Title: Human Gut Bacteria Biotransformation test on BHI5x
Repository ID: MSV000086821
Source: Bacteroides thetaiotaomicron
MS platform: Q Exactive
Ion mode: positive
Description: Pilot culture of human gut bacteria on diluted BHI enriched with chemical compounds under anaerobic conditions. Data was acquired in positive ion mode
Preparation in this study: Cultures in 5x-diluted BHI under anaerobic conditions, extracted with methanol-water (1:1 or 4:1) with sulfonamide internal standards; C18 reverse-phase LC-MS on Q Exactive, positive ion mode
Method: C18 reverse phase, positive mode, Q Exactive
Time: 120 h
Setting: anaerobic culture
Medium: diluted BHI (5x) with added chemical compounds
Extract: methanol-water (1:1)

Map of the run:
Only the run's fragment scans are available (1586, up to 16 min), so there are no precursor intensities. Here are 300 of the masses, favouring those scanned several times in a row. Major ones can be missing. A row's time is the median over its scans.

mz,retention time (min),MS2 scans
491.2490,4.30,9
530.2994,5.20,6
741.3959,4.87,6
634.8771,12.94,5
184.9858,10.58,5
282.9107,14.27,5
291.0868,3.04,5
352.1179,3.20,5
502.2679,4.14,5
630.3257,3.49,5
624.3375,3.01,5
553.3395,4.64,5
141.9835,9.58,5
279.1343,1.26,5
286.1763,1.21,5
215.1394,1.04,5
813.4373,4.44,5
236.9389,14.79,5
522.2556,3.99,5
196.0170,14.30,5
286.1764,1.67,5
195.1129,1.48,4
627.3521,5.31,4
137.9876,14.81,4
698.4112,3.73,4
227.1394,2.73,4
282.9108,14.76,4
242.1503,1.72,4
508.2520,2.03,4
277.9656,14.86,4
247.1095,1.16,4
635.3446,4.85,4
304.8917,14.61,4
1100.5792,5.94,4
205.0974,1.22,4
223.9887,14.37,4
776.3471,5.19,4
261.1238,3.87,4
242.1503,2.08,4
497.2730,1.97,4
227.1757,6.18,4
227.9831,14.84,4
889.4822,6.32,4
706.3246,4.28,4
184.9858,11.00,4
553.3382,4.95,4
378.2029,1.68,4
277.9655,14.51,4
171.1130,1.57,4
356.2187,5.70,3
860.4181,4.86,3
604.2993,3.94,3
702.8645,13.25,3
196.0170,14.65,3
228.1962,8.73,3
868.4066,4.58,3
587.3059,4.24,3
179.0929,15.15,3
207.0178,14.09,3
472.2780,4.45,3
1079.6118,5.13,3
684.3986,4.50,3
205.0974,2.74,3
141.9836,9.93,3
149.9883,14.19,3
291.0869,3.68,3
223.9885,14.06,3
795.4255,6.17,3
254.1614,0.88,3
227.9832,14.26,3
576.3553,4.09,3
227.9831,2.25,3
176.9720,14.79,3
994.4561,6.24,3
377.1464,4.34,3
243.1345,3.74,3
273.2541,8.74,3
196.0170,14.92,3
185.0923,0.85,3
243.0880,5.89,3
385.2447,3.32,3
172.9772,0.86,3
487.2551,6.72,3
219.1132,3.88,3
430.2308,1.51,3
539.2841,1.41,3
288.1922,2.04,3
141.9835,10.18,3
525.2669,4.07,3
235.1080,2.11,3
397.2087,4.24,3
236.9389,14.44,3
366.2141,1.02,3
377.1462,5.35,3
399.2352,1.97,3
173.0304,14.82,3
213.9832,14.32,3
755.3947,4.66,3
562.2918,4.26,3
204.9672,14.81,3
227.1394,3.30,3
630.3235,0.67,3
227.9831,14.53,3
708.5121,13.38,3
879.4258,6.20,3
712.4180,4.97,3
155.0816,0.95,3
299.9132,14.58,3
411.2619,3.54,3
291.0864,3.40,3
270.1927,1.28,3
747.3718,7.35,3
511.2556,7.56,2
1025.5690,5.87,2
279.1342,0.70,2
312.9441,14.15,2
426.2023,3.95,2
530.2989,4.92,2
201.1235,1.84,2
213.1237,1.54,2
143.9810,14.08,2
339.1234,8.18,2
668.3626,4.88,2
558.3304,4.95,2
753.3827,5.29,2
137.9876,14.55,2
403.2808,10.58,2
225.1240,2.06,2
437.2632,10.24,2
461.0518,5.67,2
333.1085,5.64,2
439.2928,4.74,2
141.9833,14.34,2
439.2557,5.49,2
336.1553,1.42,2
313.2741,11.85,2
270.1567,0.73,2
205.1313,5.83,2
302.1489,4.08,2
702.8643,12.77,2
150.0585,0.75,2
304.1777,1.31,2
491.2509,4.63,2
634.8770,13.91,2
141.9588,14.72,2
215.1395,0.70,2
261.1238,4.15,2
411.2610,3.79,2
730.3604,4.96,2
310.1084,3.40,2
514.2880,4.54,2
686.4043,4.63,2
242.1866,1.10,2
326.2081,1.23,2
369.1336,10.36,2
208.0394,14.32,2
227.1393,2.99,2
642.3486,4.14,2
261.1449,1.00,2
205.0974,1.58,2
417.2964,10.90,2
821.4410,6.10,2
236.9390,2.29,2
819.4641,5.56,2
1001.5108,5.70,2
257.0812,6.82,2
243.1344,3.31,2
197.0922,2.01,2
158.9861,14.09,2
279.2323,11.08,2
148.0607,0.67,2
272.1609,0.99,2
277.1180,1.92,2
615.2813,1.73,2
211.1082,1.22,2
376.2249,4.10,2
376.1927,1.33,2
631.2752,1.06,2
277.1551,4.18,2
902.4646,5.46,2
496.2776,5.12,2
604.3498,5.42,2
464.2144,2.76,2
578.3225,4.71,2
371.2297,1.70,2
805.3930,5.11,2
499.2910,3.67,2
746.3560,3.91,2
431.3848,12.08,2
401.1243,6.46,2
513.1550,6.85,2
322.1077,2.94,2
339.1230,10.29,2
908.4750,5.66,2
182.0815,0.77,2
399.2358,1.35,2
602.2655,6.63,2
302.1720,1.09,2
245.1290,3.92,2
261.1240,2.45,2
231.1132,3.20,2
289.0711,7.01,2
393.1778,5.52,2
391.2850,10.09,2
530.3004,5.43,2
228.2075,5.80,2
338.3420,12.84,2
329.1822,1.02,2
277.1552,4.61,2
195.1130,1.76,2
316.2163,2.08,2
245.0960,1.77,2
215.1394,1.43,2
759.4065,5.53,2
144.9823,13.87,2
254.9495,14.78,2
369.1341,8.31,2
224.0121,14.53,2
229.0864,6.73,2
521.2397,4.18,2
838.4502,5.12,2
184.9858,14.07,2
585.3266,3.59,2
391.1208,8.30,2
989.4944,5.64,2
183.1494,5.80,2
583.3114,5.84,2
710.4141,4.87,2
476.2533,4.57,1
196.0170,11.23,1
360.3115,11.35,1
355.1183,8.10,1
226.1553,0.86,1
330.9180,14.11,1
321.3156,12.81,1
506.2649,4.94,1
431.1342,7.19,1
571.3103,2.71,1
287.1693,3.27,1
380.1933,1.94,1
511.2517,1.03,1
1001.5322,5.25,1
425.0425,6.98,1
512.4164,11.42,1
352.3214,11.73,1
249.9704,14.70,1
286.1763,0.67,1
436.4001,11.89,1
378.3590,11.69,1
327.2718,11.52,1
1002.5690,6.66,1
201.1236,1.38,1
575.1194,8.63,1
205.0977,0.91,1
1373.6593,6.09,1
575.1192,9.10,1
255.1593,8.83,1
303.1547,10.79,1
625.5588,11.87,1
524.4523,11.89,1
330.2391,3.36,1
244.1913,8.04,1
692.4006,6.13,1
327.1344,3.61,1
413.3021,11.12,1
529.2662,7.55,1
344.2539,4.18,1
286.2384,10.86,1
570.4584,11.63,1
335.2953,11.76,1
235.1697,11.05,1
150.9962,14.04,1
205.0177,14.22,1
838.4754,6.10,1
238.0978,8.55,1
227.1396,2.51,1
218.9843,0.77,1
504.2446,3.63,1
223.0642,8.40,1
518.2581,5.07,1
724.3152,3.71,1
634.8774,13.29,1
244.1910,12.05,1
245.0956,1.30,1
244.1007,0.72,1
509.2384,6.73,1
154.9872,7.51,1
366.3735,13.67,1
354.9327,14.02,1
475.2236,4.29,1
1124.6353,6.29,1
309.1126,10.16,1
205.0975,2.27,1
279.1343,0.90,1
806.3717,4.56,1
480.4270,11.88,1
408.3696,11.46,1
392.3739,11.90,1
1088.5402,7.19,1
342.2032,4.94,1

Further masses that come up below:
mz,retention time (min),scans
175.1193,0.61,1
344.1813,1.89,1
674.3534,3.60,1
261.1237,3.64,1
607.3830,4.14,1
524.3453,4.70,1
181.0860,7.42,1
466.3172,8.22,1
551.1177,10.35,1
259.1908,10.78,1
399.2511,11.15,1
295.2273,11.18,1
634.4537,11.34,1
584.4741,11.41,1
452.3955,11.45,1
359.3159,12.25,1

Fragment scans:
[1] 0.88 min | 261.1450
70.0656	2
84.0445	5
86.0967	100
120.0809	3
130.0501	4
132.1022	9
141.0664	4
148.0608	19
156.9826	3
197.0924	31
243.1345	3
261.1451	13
Fragment formulas: 148.0608 C5H10NO4+, 86.0967 C5H12N+, 84.0445 C4H6NO+. C11H20N2O5, [M+H]+: Leu-Glu or an isomer (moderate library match). C(=O)(O)CCC(NC(=O)C(N)CC(C)C)C(=O)O Ambiguous: Isoleucylglutamate (CCC(C)C(N)C(=O)NC(CCC(=O)O)C(=O)O) fits too. Compound class: Organic acids and derivatives > Carboxylic acids and derivatives.

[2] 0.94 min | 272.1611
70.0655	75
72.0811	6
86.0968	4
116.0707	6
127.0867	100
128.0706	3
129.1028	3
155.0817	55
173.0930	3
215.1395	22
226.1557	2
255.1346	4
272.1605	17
Fragment formulas: 215.1395 C10H19N2O3+, 155.0817 C7H11N2O2+, 127.0867 C6H11N2O+, 116.0707 C5H10NO2+, 72.0811 C4H10N+, 70.0655 C4H8N+. Tentatively Gly-Pro-Val, CC(C)C(NC(=O)C1CCCN1C(=O)CN)C(=O)O or a related isomer (C12H21N3O4, [M+H]+). (p = 0.57) Class: Polypeptides.

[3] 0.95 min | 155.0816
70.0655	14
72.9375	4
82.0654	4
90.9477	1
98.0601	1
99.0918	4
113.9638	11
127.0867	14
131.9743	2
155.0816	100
Fragment formulas: 127.0867 C6H11N2O+, 99.0918 C5H11N2+, 98.0601 C5H8NO+, 82.0654 C5H8N+, 70.0655 C4H8N+. Cyclo-prolylglycine, O=C1NCC(=O)N2CCCC12 or a close isomer (C7H10N2O2, [M+H]+). (p = 0.90) Class: Carboxylic acids and derivatives.

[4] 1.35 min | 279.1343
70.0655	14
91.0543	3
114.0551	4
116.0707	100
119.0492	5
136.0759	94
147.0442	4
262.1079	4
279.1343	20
[M+H]+ of tyrosyl-proline (C14H18N2O4); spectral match. NC(Cc1ccc(O)cc1)C(=O)N1CCCC1C(=O)O Regioisomers cannot be ruled out by MS2. (Organic acids and derivatives / Carboxylic acids and derivatives)

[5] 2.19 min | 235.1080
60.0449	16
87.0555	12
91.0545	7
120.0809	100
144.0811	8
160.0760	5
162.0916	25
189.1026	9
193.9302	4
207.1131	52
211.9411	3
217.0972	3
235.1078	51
Losses from the precursor: CO to 207.1131. Tentatively CYCLO(-PHE-SER), O=C1NC(Cc2ccccc2)C(=O)NC1CO or a related isomer (C12H14N2O3, [M+H]+). (p = 0.63) Class: Carboxylic acids and derivatives.

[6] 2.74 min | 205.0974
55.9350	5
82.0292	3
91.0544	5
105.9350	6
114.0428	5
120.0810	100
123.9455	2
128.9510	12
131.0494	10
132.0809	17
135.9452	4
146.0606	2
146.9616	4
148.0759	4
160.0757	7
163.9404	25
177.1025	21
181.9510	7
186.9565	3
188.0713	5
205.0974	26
Losses from the precursor: CO to 177.1025. Peaks explained: 177.1025 C10H13N2O+, 132.0809 C9H10N+, 120.0810 C8H10N+. Tentatively O=C1CNC(=O)C(Cc2ccccc2)N1 or a related isomer (C11H12N2O2, [M+H]+). (p = 0.55) Class: Carboxylic acids and derivatives.

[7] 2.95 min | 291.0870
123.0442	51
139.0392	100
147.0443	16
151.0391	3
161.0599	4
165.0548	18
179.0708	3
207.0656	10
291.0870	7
Peaks explained: 165.0548 C9H9O3+, 139.0392 C7H7O3+, 123.0442 C7H7O2+. [M+H]+, C15H14O6, c1(O)ccc(C2Oc3cc(O)cc(O)c3CC2O)cc1O, epicatechin [level 2] The spectrum does not separate it from 3`,4,4`,5,7-Pentahydroxyflavan (Oc1cc(O)c2c(c1)OC(c1ccc(O)c(O)c1)CC2O). Belongs to Flavonoids.

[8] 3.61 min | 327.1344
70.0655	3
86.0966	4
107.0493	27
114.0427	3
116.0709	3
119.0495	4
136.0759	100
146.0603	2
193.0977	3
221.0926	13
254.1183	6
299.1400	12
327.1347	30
Losses from the precursor: CO to 299.1400. Assigned ions: 136.0759 C8H10NO+, 107.0493 C7H7O+. [M+H]+ of C18H18N2O4; probably O=C1NC(Cc2ccc(O)cc2)C(=O)NC1Cc1ccc(O)cc1 or a near isomer. (p = 0.79) Class: Carboxylic acids and derivatives.

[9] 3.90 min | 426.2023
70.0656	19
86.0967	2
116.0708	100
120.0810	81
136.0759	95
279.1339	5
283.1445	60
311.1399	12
Peaks explained: 136.0759 C8H10NO+, 116.0708 C5H10NO2+. [M+H]+ of C23H27N3O5; probably Phe-Tyr-Pro, NC(Cc1ccccc1)C(=O)NC(Cc1ccc(O)cc1)C(=O)N1CCCC1C(=O)O or a near isomer. (p = 0.76) Class: Carboxylic acids and derivatives.

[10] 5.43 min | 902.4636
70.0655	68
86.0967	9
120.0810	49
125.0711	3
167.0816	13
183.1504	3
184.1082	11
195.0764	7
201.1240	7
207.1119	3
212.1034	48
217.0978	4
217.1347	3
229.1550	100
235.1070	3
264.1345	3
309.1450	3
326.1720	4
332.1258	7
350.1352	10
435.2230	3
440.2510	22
Fragments: 229.1550 C11H21N2O3+, 212.1034 C9H14N3O3+, 184.1082 C8H14N3O2+, 167.0816 C8H11N2O2+, 120.0810 C8H10N+, 70.0655 C4H8N+. Tentatively CCC(C)C(NC(=O)C1CCCN1C(=O)C(CC(N)=O)NC(=O)C1CCCN1C(=O)C(NC(=O)C(CC(=O)O)NC(=O)C(CO)NC(=O)C(N)Cc1ccccc1)C(C)CC)C(=O)O or a related isomer (C42H63N9O13, [M+H]+). (p = 0.51). Class: Peptidomimetics.
Ranked candidates for C42H63N9O13 [M+H]+:
- CCC(C)C(NC(=O)C1CCCN1C(=O)C(CC(N)=O)NC(=O)C1CCCN1C(=O)C(NC(=O)C(CC(=O)O)NC(=O)C(CO)NC(=O)C(N)Cc1ccccc1)C(C)CC)C(=O)O 28%
- CCC(C)C(NC(=O)C(CC(=O)O)NC(=O)C(CO)NC(=O)C(N)Cc1ccccc1)C(=O)N1CCCC1C(=O)NC(CC(N)=O)C(=O)N1CCCC1C(=O)NC(CC(C)C)C(=O)O (in silico) 3%
- none of these 69%

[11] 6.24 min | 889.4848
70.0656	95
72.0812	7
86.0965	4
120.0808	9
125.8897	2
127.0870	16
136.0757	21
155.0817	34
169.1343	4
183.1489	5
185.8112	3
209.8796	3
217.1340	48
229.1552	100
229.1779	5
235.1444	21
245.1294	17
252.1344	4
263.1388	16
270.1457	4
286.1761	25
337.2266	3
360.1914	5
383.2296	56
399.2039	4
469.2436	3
Fragment formulas: 286.1761 C13H24N3O4+, 235.1444 C13H19N2O2+, 229.1552 C11H21N2O3+, 217.1340 C13H17N2O+, 155.0817 C7H11N2O2+, 70.0656 C4H8N+. Tentatively CCC(C)C(NC(=O)C1CCCN1C(=O)CNC(=O)C1CCCN1C(=O)C(Cc1ccccc1)NC(=O)C1CCCN1C(=O)C(Cc1ccc(O)cc1)NC(=O)C(N)C(C)C)C(=O)O or a related isomer (C46H64N8O10, [M+H]+). (p = 0.52). Class: Carboxylic acids and derivatives.
Ranked candidates for C46H64N8O10 [M+H]+:
- CCC(C)C(NC(=O)C1CCCN1C(=O)CNC(=O)C1CCCN1C(=O)C(Cc1ccccc1)NC(=O)C1CCCN1C(=O)C(Cc1ccc(O)cc1)NC(=O)C(N)C(C)C)C(=O)O 23%
- CCC(C)C(NC(=O)C1CCCN1C(=O)CNC(=O)C1CCCN1C(=O)C(Cc1ccccc1)NC(=O)C1CCCN1C(=O)C(NC(=O)C(N)Cc1ccc(O)cc1)C(C)C)C(=O)O (in silico) 3%
- none of these 74%

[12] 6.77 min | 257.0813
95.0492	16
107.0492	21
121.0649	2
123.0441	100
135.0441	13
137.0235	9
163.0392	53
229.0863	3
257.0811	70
Peaks explained: 163.0392 C9H7O3+, 123.0441 C7H7O2+, 107.0492 C7H7O+. Putatively Dihydrodaidzein (C15H12O4, [M+H]+): O=C1c2ccc(O)cc2OCC1c1ccc(O)cc1 Regioisomers cannot be ruled out by MS2. Compound class: Phenylpropanoids and polyketides / Isoflavonoids.

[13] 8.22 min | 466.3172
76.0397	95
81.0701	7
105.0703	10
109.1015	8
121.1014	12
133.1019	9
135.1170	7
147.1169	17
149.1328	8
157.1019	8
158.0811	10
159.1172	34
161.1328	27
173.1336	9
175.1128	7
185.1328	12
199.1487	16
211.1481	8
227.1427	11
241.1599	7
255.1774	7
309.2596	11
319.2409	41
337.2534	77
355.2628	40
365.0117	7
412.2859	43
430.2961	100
Losses from the precursor: 2 H2O to 430.2961, 3 H2O to 412.2859. Fragment formulas: 430.2961 C26H40NO4+, 337.2534 C24H33O+, 76.0397 C2H6NO2+. [M+H]+ of C26H43NO6; best candidate, uncertain: glycohyocholic acid, CC(CCC(=O)NCC(=O)O)C1CCC2C3C(O)C(O)C4CC(O)CCC4(C)C3CCC12C. (p = 0.68). Class: Steroids and steroid derivatives.
Ranked candidates for C26H43NO6 [M+H]+:
- glycohyocholic acid, CC(CCC(=O)NCC(=O)O)C1CCC2C3C(O)C(O)C4CC(O)CCC4(C)C3CCC12C 68%
- none of these 32%

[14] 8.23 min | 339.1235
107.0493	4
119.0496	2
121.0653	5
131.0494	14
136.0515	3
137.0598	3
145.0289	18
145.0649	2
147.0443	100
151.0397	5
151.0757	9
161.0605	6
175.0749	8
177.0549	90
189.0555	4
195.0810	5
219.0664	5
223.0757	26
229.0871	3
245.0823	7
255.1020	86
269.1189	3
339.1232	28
[M+H]+ of Demethoxycurcumin (C20H18O5); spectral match. c1(C=CC(=O)CC(=O)C=Cc2ccc(O)cc2)ccc(O)c(OC)c1. Class: Phenylpropanoids and polyketides > Diarylheptanoids.

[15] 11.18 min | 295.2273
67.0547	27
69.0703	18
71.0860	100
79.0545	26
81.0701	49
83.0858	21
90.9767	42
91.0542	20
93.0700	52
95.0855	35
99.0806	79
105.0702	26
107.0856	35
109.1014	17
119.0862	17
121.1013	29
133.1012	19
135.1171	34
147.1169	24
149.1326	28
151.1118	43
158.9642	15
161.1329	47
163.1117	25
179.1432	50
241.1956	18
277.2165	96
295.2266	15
Losses from the precursor: H2O to 277.2165, 3 H2O to 241.1956. Assigned ions: 277.2165 C18H29O2+, 71.0860 C5H11+. A weak lead: FA 18:3;O, C18H30O3, [M+H]+. (p = 0.54)

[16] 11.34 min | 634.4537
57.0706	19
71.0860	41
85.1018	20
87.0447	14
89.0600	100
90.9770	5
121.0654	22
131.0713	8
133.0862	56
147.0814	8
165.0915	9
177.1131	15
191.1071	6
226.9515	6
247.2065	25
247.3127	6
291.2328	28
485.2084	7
Fragments: 291.2328 C19H31O2+, 133.0862 C6H13O3+, 89.0600 C4H9O2+, 71.0860 C5H11+. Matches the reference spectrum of Nonoxynol-9. Formula C33H60O10, ion [M+NH4]+, structure CCCCCCCCCc1ccc(OCCOCCOCCOCCOCCOCCOCCOCCOCCO)cc1. Class: Phenol ethers.

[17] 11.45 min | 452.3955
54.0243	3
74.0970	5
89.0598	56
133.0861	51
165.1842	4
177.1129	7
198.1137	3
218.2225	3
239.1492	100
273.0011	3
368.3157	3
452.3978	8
[M+NH4]+ of C24H50O6; probably CCCCCCCCCCCCCCOCCOCCOCCOCCOCCO or a near isomer. (p = 0.73) Class: Organooxygen compounds.

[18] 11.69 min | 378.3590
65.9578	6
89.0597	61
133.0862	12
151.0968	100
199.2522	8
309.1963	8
Tentatively 2-[2-(2-pentadecoxyethoxy)ethoxy]ethanol, CCCCCCCCCCCCCCCOCCOCCOCCO or a related isomer (C21H44O4, [M+NH4]+). (p = 0.63) Class: Organooxygen compounds.

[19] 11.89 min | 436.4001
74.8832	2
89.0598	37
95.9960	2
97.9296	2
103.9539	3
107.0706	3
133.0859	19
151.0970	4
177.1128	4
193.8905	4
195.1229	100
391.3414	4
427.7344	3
Assigned ions: 391.3414 C22H47O5+, 195.1229 C8H19O5+, 151.0970 C6H15O4+. Tentatively 2-[2-[2-(2-hexadecoxyethoxy)ethoxy]ethoxy]ethanol, CCCCCCCCCCCCCCCCOCCOCCOCCOCCO or a related isomer (C24H50O5, [M+NH4]+). (p = 0.52) Class: Organooxygen compounds.

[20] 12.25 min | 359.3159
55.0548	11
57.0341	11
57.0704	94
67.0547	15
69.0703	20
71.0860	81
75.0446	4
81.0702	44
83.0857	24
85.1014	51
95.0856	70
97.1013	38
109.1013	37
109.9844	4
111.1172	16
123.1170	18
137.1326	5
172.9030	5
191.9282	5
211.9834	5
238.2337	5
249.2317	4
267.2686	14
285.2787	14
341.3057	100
Peaks explained: 341.3057 C21H41O3+, 95.0856 C7H11+, 85.1014 C6H13+, 81.0702 C6H9+, 71.0860 C5H11+, 57.0704 C4H9+. C21H42O4, seen as [M+H]+: MG 18:0. Class: monoacylglycerol.

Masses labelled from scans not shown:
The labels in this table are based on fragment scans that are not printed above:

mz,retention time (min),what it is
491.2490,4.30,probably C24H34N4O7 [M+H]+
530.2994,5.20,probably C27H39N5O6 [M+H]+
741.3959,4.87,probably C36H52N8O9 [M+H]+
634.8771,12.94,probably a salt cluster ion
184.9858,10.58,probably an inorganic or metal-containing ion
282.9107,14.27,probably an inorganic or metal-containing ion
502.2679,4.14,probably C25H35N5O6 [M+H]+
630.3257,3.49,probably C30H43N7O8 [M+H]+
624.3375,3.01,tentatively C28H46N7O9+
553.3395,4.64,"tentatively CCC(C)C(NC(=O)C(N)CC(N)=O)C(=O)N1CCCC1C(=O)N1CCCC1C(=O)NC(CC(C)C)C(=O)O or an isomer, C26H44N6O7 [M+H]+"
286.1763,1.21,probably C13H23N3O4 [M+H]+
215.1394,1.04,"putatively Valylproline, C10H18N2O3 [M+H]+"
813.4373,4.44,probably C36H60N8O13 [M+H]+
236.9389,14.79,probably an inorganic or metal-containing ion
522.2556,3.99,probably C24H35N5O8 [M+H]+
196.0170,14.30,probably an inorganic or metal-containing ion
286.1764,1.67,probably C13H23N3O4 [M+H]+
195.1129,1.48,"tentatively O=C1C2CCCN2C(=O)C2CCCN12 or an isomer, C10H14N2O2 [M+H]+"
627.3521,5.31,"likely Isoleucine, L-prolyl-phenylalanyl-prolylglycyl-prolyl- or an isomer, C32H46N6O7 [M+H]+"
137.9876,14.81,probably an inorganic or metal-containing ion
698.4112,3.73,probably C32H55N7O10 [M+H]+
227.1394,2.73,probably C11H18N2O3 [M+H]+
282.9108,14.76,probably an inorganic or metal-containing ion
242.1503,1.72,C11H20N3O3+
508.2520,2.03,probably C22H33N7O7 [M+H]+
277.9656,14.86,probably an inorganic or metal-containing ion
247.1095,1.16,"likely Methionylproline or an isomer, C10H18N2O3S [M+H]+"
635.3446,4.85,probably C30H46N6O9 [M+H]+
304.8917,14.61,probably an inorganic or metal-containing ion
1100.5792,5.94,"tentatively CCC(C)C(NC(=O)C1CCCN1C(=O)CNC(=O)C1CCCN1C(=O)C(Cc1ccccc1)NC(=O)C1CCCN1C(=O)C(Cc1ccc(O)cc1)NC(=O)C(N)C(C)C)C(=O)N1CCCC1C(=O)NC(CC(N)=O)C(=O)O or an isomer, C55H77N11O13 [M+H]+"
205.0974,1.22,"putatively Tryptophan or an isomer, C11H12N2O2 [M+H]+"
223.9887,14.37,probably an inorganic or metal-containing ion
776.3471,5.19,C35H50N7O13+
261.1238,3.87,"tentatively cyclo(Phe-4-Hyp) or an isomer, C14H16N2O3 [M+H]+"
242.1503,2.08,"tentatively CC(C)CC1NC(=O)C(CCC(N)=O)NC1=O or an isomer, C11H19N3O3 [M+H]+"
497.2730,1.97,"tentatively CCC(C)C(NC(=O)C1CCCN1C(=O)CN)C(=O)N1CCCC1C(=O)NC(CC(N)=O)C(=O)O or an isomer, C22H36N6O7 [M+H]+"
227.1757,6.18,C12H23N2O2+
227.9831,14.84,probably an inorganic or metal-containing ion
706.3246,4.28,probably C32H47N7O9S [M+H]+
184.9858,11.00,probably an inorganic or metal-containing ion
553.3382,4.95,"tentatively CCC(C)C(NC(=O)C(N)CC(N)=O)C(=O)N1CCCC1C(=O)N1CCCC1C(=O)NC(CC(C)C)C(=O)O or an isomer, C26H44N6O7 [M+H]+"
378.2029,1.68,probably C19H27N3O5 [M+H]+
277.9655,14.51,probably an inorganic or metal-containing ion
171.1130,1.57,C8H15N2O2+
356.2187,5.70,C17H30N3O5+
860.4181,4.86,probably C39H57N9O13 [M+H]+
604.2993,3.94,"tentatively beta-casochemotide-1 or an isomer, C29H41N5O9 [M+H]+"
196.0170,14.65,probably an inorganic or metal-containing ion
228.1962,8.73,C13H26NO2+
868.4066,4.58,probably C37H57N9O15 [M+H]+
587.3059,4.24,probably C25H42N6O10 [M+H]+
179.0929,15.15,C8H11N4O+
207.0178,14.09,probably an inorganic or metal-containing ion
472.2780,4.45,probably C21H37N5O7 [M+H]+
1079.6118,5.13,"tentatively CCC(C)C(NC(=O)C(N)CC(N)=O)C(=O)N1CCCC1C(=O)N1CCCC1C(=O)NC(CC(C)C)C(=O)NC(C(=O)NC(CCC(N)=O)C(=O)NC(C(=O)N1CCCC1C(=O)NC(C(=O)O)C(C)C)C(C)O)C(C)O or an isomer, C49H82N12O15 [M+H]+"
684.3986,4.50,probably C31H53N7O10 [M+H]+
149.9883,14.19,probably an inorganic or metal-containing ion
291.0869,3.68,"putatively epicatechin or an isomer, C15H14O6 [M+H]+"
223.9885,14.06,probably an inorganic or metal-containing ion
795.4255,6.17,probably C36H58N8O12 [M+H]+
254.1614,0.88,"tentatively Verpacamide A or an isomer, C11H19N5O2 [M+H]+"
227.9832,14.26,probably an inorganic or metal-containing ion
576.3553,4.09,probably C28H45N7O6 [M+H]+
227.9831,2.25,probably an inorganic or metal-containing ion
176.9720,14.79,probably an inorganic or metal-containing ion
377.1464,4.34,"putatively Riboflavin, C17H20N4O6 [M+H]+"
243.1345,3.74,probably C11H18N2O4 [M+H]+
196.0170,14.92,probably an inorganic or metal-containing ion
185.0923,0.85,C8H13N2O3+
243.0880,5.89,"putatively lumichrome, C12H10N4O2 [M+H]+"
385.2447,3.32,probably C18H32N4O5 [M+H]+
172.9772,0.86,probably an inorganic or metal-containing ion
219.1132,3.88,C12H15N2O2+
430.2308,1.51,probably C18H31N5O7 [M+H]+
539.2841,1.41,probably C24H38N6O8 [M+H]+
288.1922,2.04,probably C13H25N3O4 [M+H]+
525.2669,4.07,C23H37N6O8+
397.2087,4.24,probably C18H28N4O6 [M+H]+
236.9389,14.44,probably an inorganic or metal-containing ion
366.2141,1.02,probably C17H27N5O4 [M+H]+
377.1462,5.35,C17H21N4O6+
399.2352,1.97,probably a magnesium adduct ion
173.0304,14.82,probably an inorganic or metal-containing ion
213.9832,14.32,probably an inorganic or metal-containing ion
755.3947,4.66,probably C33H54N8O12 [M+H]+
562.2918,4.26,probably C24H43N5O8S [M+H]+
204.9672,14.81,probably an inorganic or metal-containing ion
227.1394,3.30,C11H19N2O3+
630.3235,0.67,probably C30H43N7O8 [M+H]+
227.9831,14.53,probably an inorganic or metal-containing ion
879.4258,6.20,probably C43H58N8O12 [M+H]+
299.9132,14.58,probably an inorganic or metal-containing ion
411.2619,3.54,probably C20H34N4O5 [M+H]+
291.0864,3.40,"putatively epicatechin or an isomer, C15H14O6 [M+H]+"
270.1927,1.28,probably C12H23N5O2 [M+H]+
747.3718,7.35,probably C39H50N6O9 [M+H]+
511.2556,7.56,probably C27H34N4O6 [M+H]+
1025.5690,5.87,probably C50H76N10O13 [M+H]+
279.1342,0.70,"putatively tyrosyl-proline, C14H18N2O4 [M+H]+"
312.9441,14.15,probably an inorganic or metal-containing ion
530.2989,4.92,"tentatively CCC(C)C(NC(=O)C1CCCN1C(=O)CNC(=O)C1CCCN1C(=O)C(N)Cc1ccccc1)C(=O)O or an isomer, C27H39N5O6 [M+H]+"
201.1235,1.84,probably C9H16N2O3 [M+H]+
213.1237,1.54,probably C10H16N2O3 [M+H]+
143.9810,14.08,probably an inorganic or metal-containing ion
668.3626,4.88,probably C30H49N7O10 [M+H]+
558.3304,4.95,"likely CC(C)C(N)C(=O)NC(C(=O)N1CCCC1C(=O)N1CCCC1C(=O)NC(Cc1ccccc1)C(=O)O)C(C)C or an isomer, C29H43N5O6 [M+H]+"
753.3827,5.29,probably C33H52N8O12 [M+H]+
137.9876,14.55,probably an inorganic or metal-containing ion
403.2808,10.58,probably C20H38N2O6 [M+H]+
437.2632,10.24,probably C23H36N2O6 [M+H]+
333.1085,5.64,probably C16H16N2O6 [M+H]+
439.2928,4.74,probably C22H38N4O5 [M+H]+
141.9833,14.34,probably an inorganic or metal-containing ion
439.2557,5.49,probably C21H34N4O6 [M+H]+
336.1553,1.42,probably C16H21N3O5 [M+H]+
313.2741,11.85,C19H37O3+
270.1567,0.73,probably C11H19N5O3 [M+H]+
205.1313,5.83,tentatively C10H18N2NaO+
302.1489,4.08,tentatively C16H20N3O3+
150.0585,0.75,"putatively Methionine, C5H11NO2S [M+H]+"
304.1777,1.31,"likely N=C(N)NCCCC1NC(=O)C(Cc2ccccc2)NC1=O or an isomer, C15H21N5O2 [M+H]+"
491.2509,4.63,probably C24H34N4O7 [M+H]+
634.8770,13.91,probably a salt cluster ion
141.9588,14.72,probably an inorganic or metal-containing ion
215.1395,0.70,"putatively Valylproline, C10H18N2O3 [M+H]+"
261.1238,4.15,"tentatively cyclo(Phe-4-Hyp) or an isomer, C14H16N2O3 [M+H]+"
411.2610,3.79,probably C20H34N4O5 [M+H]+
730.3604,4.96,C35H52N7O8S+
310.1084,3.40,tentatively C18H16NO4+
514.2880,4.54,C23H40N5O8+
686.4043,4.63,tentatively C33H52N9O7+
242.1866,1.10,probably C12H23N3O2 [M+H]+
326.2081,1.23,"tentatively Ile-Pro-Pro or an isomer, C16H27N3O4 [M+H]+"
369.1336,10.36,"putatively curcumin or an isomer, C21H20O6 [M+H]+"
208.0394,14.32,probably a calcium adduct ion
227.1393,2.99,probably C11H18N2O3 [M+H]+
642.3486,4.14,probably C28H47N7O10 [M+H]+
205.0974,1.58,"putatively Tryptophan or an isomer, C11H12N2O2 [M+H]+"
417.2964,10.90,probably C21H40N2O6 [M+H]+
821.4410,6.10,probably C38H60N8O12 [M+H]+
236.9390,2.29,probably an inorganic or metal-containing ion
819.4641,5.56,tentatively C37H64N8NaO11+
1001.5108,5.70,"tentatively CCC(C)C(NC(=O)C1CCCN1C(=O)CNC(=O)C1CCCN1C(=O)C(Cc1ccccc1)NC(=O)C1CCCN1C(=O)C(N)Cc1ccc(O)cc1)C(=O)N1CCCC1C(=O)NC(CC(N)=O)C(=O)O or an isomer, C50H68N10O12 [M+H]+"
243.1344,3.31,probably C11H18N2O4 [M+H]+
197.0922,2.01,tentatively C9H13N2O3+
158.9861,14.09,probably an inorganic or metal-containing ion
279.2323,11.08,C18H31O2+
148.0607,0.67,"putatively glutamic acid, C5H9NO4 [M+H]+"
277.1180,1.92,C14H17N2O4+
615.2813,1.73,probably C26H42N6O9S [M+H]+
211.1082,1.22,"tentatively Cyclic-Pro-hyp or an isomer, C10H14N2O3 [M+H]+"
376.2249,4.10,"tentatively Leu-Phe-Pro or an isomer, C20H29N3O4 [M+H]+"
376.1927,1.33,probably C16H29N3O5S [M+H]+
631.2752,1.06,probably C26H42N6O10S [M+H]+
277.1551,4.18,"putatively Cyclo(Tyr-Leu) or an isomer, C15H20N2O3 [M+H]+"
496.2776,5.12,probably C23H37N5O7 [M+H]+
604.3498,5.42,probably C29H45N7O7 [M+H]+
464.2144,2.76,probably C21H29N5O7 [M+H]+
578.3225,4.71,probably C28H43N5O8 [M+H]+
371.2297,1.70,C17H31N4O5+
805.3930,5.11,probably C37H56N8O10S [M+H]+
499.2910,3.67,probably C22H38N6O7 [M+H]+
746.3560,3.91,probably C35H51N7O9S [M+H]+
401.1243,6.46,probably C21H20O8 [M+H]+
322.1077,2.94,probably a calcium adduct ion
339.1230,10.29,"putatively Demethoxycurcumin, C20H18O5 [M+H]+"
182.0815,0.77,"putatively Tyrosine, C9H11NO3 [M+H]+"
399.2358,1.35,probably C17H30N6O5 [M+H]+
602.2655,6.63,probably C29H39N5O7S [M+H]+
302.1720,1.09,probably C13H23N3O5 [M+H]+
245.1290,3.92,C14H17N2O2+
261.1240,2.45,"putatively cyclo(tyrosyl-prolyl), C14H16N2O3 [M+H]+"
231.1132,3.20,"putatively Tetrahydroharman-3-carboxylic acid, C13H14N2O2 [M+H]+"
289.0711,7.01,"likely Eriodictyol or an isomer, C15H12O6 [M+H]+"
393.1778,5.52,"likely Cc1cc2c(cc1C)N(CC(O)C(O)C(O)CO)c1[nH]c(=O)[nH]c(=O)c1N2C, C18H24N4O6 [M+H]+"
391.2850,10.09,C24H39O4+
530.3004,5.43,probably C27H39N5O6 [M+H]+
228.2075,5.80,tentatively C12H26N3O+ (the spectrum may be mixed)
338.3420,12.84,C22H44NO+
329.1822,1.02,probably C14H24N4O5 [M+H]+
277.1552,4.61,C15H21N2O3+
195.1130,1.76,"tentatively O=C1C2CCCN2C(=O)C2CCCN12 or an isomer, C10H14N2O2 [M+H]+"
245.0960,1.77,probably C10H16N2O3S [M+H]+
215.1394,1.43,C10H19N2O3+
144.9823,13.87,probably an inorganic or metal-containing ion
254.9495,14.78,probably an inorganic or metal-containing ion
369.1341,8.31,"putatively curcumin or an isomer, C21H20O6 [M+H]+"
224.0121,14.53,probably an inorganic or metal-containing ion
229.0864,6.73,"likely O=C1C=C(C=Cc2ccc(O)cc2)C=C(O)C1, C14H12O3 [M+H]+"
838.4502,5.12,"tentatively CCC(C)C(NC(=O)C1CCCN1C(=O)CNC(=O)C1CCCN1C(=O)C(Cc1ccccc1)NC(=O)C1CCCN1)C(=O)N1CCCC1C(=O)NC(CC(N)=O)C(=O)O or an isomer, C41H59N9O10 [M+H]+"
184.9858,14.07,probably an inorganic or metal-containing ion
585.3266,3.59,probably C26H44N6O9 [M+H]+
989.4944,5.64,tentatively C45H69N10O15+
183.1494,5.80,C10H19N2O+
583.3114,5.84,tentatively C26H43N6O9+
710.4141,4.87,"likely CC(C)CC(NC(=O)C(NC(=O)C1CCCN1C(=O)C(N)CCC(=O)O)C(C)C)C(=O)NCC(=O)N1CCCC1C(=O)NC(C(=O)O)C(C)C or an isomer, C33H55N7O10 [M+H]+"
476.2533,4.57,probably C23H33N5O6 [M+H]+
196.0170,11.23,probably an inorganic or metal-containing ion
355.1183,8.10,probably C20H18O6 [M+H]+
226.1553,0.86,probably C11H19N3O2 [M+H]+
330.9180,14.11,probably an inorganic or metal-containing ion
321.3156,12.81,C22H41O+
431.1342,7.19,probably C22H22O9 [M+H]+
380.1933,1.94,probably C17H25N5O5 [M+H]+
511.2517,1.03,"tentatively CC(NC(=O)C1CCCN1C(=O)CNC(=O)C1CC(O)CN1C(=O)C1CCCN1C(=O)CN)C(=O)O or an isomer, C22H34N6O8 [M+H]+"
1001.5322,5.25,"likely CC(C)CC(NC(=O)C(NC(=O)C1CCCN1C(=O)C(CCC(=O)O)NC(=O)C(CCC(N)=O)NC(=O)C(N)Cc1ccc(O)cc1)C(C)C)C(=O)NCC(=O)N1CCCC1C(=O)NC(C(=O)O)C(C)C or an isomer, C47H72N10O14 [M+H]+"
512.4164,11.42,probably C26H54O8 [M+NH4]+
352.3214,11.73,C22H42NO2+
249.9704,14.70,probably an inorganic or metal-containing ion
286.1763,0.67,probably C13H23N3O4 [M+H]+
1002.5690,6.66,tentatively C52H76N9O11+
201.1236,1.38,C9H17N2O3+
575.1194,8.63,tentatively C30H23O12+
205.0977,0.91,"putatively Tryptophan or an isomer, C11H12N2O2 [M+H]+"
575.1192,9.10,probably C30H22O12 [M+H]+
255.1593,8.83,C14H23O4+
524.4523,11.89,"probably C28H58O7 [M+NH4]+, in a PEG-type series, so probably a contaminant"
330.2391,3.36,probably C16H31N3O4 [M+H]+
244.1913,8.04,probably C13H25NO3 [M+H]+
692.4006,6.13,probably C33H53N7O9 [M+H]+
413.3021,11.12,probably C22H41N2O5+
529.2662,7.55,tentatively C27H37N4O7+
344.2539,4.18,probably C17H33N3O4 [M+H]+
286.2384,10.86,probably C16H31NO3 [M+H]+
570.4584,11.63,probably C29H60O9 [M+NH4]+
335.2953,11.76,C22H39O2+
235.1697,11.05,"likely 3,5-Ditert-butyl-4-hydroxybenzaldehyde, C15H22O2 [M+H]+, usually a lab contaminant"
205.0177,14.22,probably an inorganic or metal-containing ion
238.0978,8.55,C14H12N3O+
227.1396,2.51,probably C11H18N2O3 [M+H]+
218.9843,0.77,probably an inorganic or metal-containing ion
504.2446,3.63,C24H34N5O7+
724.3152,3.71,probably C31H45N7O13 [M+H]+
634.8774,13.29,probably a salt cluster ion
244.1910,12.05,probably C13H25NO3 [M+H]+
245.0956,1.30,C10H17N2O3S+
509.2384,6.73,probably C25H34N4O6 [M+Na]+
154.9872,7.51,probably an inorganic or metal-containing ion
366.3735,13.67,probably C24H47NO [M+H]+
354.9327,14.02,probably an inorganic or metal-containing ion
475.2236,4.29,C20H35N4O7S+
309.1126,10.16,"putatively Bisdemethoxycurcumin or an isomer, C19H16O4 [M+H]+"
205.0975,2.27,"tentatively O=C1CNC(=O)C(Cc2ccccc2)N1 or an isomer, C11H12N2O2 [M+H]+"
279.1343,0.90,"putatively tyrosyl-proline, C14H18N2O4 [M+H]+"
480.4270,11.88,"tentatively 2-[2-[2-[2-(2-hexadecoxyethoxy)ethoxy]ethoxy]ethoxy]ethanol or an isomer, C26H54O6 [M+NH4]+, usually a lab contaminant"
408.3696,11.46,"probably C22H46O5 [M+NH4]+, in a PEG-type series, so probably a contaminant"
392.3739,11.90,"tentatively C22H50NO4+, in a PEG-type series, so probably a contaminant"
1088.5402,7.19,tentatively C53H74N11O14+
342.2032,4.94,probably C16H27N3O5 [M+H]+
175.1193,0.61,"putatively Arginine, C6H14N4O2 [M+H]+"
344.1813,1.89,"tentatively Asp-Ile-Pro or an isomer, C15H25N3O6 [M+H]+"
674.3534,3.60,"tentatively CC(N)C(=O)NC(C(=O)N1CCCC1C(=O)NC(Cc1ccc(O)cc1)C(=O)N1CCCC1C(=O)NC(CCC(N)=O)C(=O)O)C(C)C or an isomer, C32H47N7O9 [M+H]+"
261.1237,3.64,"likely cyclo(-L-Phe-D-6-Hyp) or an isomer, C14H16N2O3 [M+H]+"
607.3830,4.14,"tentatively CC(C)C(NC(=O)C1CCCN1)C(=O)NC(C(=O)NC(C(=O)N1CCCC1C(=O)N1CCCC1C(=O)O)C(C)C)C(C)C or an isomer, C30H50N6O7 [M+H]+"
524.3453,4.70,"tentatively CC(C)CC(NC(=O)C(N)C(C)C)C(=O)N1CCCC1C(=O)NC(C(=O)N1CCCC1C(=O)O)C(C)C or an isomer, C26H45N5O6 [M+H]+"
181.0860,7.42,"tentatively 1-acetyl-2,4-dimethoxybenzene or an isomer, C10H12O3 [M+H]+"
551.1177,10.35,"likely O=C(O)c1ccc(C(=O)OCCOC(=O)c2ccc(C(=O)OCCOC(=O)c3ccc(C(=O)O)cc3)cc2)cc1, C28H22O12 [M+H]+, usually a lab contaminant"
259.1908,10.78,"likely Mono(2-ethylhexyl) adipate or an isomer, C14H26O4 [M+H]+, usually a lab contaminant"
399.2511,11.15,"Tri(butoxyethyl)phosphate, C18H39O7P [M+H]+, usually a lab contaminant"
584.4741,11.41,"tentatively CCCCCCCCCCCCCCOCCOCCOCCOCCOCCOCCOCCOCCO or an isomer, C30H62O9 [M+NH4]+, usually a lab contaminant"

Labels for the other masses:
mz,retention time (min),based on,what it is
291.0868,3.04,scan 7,"putatively epicatechin or an isomer, C15H14O6 [M+H]+"
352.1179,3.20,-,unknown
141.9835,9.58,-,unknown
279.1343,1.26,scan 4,"putatively tyrosyl-proline, C14H18N2O4 [M+H]+"
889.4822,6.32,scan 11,"tentatively CCC(C)C(NC(=O)C1CCCN1C(=O)CNC(=O)C1CCCN1C(=O)C(Cc1ccccc1)NC(=O)C1CCCN1C(=O)C(Cc1ccc(O)cc1)NC(=O)C(N)C(C)C)C(=O)O or an isomer, C46H64N8O10 [M+H]+"
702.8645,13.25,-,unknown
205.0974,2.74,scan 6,"tentatively O=C1CNC(=O)C(Cc2ccccc2)N1 or an isomer, C11H12N2O2 [M+H]+"
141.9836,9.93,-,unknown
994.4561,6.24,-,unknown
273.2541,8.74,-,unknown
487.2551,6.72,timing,probably [M+H]+ of the molecule that gives 509.2384 (C25H34N4O6)
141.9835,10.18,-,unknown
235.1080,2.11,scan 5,"tentatively CYCLO(-PHE-SER) or an isomer, C12H14N2O3 [M+H]+"
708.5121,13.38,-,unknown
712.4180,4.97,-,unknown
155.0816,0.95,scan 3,"Cyclo-prolylglycine or an isomer, C7H10N2O2 [M+H]+"
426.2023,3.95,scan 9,"likely Phe-Tyr-Pro or an isomer, C23H27N3O5 [M+H]+"
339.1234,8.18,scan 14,"putatively Demethoxycurcumin, C20H18O5 [M+H]+"
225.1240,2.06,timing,probably [M+H-NH3]+ of the molecule that gives 242.1503 (tentatively CC(C)CC1NC(=O)C(CCC(N)=O)NC1=O or an isomer)
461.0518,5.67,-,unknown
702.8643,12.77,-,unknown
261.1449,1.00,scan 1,"tentatively Leu-Glu or an isomer, C11H20N2O5 [M+H]+"
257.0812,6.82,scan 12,"putatively Dihydrodaidzein, C15H12O4 [M+H]+"
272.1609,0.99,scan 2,"tentatively Gly-Pro-Val or an isomer, C12H21N3O4 [M+H]+"
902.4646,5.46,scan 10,"tentatively CCC(C)C(NC(=O)C1CCCN1C(=O)C(CC(N)=O)NC(=O)C1CCCN1C(=O)C(NC(=O)C(CC(=O)O)NC(=O)C(CO)NC(=O)C(N)Cc1ccccc1)C(C)CC)C(=O)O or an isomer, C42H63N9O13 [M+H]+"
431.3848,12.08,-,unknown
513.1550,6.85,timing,probably [2M+H]+ of the molecule that gives 257.0812 (putatively Dihydrodaidzein)
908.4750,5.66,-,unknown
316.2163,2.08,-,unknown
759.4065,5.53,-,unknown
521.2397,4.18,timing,probably [2M+H]+ of the molecule that gives 261.1238 (tentatively cyclo(Phe-4-Hyp) or an isomer)
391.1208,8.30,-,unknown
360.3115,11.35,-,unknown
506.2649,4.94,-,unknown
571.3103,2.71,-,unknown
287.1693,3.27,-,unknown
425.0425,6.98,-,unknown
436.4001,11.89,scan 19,"tentatively 2-[2-[2-(2-hexadecoxyethoxy)ethoxy]ethoxy]ethanol or an isomer, C24H50O5 [M+NH4]+, usually a lab contaminant"
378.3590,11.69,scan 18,"tentatively 2-[2-(2-pentadecoxyethoxy)ethoxy]ethanol or an isomer, C21H44O4 [M+NH4]+, usually a lab contaminant"
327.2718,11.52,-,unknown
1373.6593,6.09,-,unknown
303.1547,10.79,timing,"probably [M+2Na-H]+ of the molecule that gives 259.1908 (likely Mono(2-ethylhexyl) adipate or an isomer), usually a lab contaminant"
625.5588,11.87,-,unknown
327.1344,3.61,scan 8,"likely O=C1NC(Cc2ccc(O)cc2)C(=O)NC1Cc1ccc(O)cc1 or an isomer, C18H18N2O4 [M+H]+"
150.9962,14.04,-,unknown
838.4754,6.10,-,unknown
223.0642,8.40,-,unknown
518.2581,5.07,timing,probably [M+Na]+ of the molecule that gives 496.2776 (C23H37N5O7)
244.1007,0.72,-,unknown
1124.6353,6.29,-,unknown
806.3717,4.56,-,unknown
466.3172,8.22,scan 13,"tentatively glycohyocholic acid, C26H43NO6 [M+H]+"
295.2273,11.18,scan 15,"tentatively FA 18:3;O, C18H30O3 [M+H]+"
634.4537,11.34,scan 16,"putatively Nonoxynol-9, C33H60O10 [M+NH4]+, usually a lab contaminant"
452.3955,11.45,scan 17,"likely CCCCCCCCCCCCCCOCCOCCOCCOCCOCCO or an isomer, C24H50O6 [M+NH4]+, usually a lab contaminant"
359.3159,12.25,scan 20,"putatively MG 18:0, C21H42O4 [M+H]+"

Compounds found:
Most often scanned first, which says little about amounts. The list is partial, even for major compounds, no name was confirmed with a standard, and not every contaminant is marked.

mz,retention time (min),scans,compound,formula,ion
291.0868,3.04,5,putatively epicatechin or an isomer,C15H14O6,[M+H]+
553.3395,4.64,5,tentatively CCC(C)C(NC(=O)C(N)CC(N)=O)C(=O)N1CCCC1C(=O)N1CCCC1C(=O)NC(CC(C)C)C(=O)O or an isomer,C26H44N6O7,[M+H]+
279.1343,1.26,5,putatively tyrosyl-proline,C14H18N2O4,[M+H]+
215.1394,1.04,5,putatively Valylproline,C10H18N2O3,[M+H]+
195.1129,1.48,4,tentatively O=C1C2CCCN2C(=O)C2CCCN12 or an isomer,C10H14N2O2,[M+H]+
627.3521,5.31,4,"likely Isoleucine, L-prolyl-phenylalanyl-prolylglycyl-prolyl- or an isomer",C32H46N6O7,[M+H]+
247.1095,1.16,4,likely Methionylproline or an isomer,C10H18N2O3S,[M+H]+
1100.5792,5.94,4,tentatively CCC(C)C(NC(=O)C1CCCN1C(=O)CNC(=O)C1CCCN1C(=O)C(Cc1ccccc1)NC(=O)C1CCCN1C(=O)C(Cc1ccc(O)cc1)NC(=O)C(N)C(C)C)C(=O)N1CCCC1C(=O)NC(CC(N)=O)C(=O)O or an isomer,C55H77N11O13,[M+H]+
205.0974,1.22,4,putatively Tryptophan or an isomer,C11H12N2O2,[M+H]+
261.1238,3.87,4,tentatively cyclo(Phe-4-Hyp) or an isomer,C14H16N2O3,[M+H]+
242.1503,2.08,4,tentatively CC(C)CC1NC(=O)C(CCC(N)=O)NC1=O or an isomer,C11H19N3O3,[M+H]+
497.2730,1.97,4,tentatively CCC(C)C(NC(=O)C1CCCN1C(=O)CN)C(=O)N1CCCC1C(=O)NC(CC(N)=O)C(=O)O or an isomer,C22H36N6O7,[M+H]+
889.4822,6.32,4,tentatively CCC(C)C(NC(=O)C1CCCN1C(=O)CNC(=O)C1CCCN1C(=O)C(Cc1ccccc1)NC(=O)C1CCCN1C(=O)C(Cc1ccc(O)cc1)NC(=O)C(N)C(C)C)C(=O)O or an isomer,C46H64N8O10,[M+H]+
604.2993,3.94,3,tentatively beta-casochemotide-1 or an isomer,C29H41N5O9,[M+H]+
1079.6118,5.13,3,tentatively CCC(C)C(NC(=O)C(N)CC(N)=O)C(=O)N1CCCC1C(=O)N1CCCC1C(=O)NC(CC(C)C)C(=O)NC(C(=O)NC(CCC(N)=O)C(=O)NC(C(=O)N1CCCC1C(=O)NC(C(=O)O)C(C)C)C(C)O)C(C)O or an isomer,C49H82N12O15,[M+H]+
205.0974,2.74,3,tentatively O=C1CNC(=O)C(Cc2ccccc2)N1 or an isomer,C11H12N2O2,[M+H]+
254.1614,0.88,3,tentatively Verpacamide A or an isomer,C11H19N5O2,[M+H]+
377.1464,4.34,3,putatively Riboflavin,C17H20N4O6,[M+H]+
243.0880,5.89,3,putatively lumichrome,C12H10N4O2,[M+H]+
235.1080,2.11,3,tentatively CYCLO(-PHE-SER) or an isomer,C12H14N2O3,[M+H]+
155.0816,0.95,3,Cyclo-prolylglycine or an isomer,C7H10N2O2,[M+H]+
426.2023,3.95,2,likely Phe-Tyr-Pro or an isomer,C23H27N3O5,[M+H]+
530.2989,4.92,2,tentatively CCC(C)C(NC(=O)C1CCCN1C(=O)CNC(=O)C1CCCN1C(=O)C(N)Cc1ccccc1)C(=O)O or an isomer,C27H39N5O6,[M+H]+
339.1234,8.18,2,putatively Demethoxycurcumin,C20H18O5,[M+H]+
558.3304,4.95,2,likely CC(C)C(N)C(=O)NC(C(=O)N1CCCC1C(=O)N1CCCC1C(=O)NC(Cc1ccccc1)C(=O)O)C(C)C or an isomer,C29H43N5O6,[M+H]+
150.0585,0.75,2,putatively Methionine,C5H11NO2S,[M+H]+
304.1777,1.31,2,likely N=C(N)NCCCC1NC(=O)C(Cc2ccccc2)NC1=O or an isomer,C15H21N5O2,[M+H]+
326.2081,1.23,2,tentatively Ile-Pro-Pro or an isomer,C16H27N3O4,[M+H]+
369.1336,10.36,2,putatively curcumin or an isomer,C21H20O6,[M+H]+
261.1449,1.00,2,tentatively Leu-Glu or an isomer,C11H20N2O5,[M+H]+
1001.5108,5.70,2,tentatively CCC(C)C(NC(=O)C1CCCN1C(=O)CNC(=O)C1CCCN1C(=O)C(Cc1ccccc1)NC(=O)C1CCCN1C(=O)C(N)Cc1ccc(O)cc1)C(=O)N1CCCC1C(=O)NC(CC(N)=O)C(=O)O or an isomer,C50H68N10O12,[M+H]+
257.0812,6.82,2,putatively Dihydrodaidzein,C15H12O4,[M+H]+
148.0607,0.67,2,putatively glutamic acid,C5H9NO4,[M+H]+
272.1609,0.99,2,tentatively Gly-Pro-Val or an isomer,C12H21N3O4,[M+H]+
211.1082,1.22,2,tentatively Cyclic-Pro-hyp or an isomer,C10H14N2O3,[M+H]+
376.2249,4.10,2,tentatively Leu-Phe-Pro or an isomer,C20H29N3O4,[M+H]+
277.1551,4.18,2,putatively Cyclo(Tyr-Leu) or an isomer,C15H20N2O3,[M+H]+
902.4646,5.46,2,tentatively CCC(C)C(NC(=O)C1CCCN1C(=O)C(CC(N)=O)NC(=O)C1CCCN1C(=O)C(NC(=O)C(CC(=O)O)NC(=O)C(CO)NC(=O)C(N)Cc1ccccc1)C(C)CC)C(=O)O or an isomer,C42H63N9O13,[M+H]+
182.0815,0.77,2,putatively Tyrosine,C9H11NO3,[M+H]+
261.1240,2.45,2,putatively cyclo(tyrosyl-prolyl),C14H16N2O3,[M+H]+
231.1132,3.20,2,putatively Tetrahydroharman-3-carboxylic acid,C13H14N2O2,[M+H]+
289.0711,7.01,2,likely Eriodictyol or an isomer,C15H12O6,[M+H]+
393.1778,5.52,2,likely Cc1cc2c(cc1C)N(CC(O)C(O)C(O)CO)c1[nH]c(=O)[nH]c(=O)c1N2C,C18H24N4O6,[M+H]+
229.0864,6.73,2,likely O=C1C=C(C=Cc2ccc(O)cc2)C=C(O)C1,C14H12O3,[M+H]+
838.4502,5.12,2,tentatively CCC(C)C(NC(=O)C1CCCN1C(=O)CNC(=O)C1CCCN1C(=O)C(Cc1ccccc1)NC(=O)C1CCCN1)C(=O)N1CCCC1C(=O)NC(CC(N)=O)C(=O)O or an isomer,C41H59N9O10,[M+H]+
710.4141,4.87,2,likely CC(C)CC(NC(=O)C(NC(=O)C1CCCN1C(=O)C(N)CCC(=O)O)C(C)C)C(=O)NCC(=O)N1CCCC1C(=O)NC(C(=O)O)C(C)C or an isomer,C33H55N7O10,[M+H]+
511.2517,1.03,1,tentatively CC(NC(=O)C1CCCN1C(=O)CNC(=O)C1CC(O)CN1C(=O)C1CCCN1C(=O)CN)C(=O)O or an isomer,C22H34N6O8,[M+H]+
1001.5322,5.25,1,likely CC(C)CC(NC(=O)C(NC(=O)C1CCCN1C(=O)C(CCC(=O)O)NC(=O)C(CCC(N)=O)NC(=O)C(N)Cc1ccc(O)cc1)C(C)C)C(=O)NCC(=O)N1CCCC1C(=O)NC(C(=O)O)C(C)C or an isomer,C47H72N10O14,[M+H]+
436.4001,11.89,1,"tentatively 2-[2-[2-(2-hexadecoxyethoxy)ethoxy]ethoxy]ethanol or an isomer, usually a lab contaminant",C24H50O5,[M+NH4]+
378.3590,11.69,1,"tentatively 2-[2-(2-pentadecoxyethoxy)ethoxy]ethanol or an isomer, usually a lab contaminant",C21H44O4,[M+NH4]+
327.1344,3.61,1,likely O=C1NC(Cc2ccc(O)cc2)C(=O)NC1Cc1ccc(O)cc1 or an isomer,C18H18N2O4,[M+H]+
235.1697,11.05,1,"likely 3,5-Ditert-butyl-4-hydroxybenzaldehyde, usually a lab contaminant",C15H22O2,[M+H]+
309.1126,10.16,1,putatively Bisdemethoxycurcumin or an isomer,C19H16O4,[M+H]+
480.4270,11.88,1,"tentatively 2-[2-[2-[2-(2-hexadecoxyethoxy)ethoxy]ethoxy]ethoxy]ethanol or an isomer, usually a lab contaminant",C26H54O6,[M+NH4]+
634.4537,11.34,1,"putatively Nonoxynol-9, usually a lab contaminant",C33H60O10,[M+NH4]+
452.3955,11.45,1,"likely CCCCCCCCCCCCCCOCCOCCOCCOCCOCCO or an isomer, usually a lab contaminant",C24H50O6,[M+NH4]+
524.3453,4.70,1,tentatively CC(C)CC(NC(=O)C(N)C(C)C)C(=O)N1CCCC1C(=O)NC(C(=O)N1CCCC1C(=O)O)C(C)C or an isomer,C26H45N5O6,[M+H]+
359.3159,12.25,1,putatively MG 18:0,C21H42O4,[M+H]+
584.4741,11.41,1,"tentatively CCCCCCCCCCCCCCOCCOCCOCCOCCOCCOCCOCCOCCO or an isomer, usually a lab contaminant",C30H62O9,[M+NH4]+
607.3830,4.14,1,tentatively CC(C)C(NC(=O)C1CCCN1)C(=O)NC(C(=O)NC(C(=O)N1CCCC1C(=O)N1CCCC1C(=O)O)C(C)C)C(C)C or an isomer,C30H50N6O7,[M+H]+
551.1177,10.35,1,"likely O=C(O)c1ccc(C(=O)OCCOC(=O)c2ccc(C(=O)OCCOC(=O)c3ccc(C(=O)O)cc3)cc2)cc1, usually a lab contaminant",C28H22O12,[M+H]+
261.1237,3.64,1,likely cyclo(-L-Phe-D-6-Hyp) or an isomer,C14H16N2O3,[M+H]+
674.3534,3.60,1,tentatively CC(N)C(=O)NC(C(=O)N1CCCC1C(=O)NC(Cc1ccc(O)cc1)C(=O)N1CCCC1C(=O)NC(CCC(N)=O)C(=O)O)C(C)C or an isomer,C32H47N7O9,[M+H]+
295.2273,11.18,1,tentatively FA 18:3;O,C18H30O3,[M+H]+
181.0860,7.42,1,"tentatively 1-acetyl-2,4-dimethoxybenzene or an isomer",C10H12O3,[M+H]+
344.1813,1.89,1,tentatively Asp-Ile-Pro or an isomer,C15H25N3O6,[M+H]+
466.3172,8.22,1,tentatively glycohyocholic acid,C26H43NO6,[M+H]+
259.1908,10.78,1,"likely Mono(2-ethylhexyl) adipate or an isomer, usually a lab contaminant",C14H26O4,[M+H]+
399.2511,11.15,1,"Tri(butoxyethyl)phosphate, usually a lab contaminant",C18H39O7P,[M+H]+
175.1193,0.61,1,putatively Arginine,C6H14N4O2,[M+H]+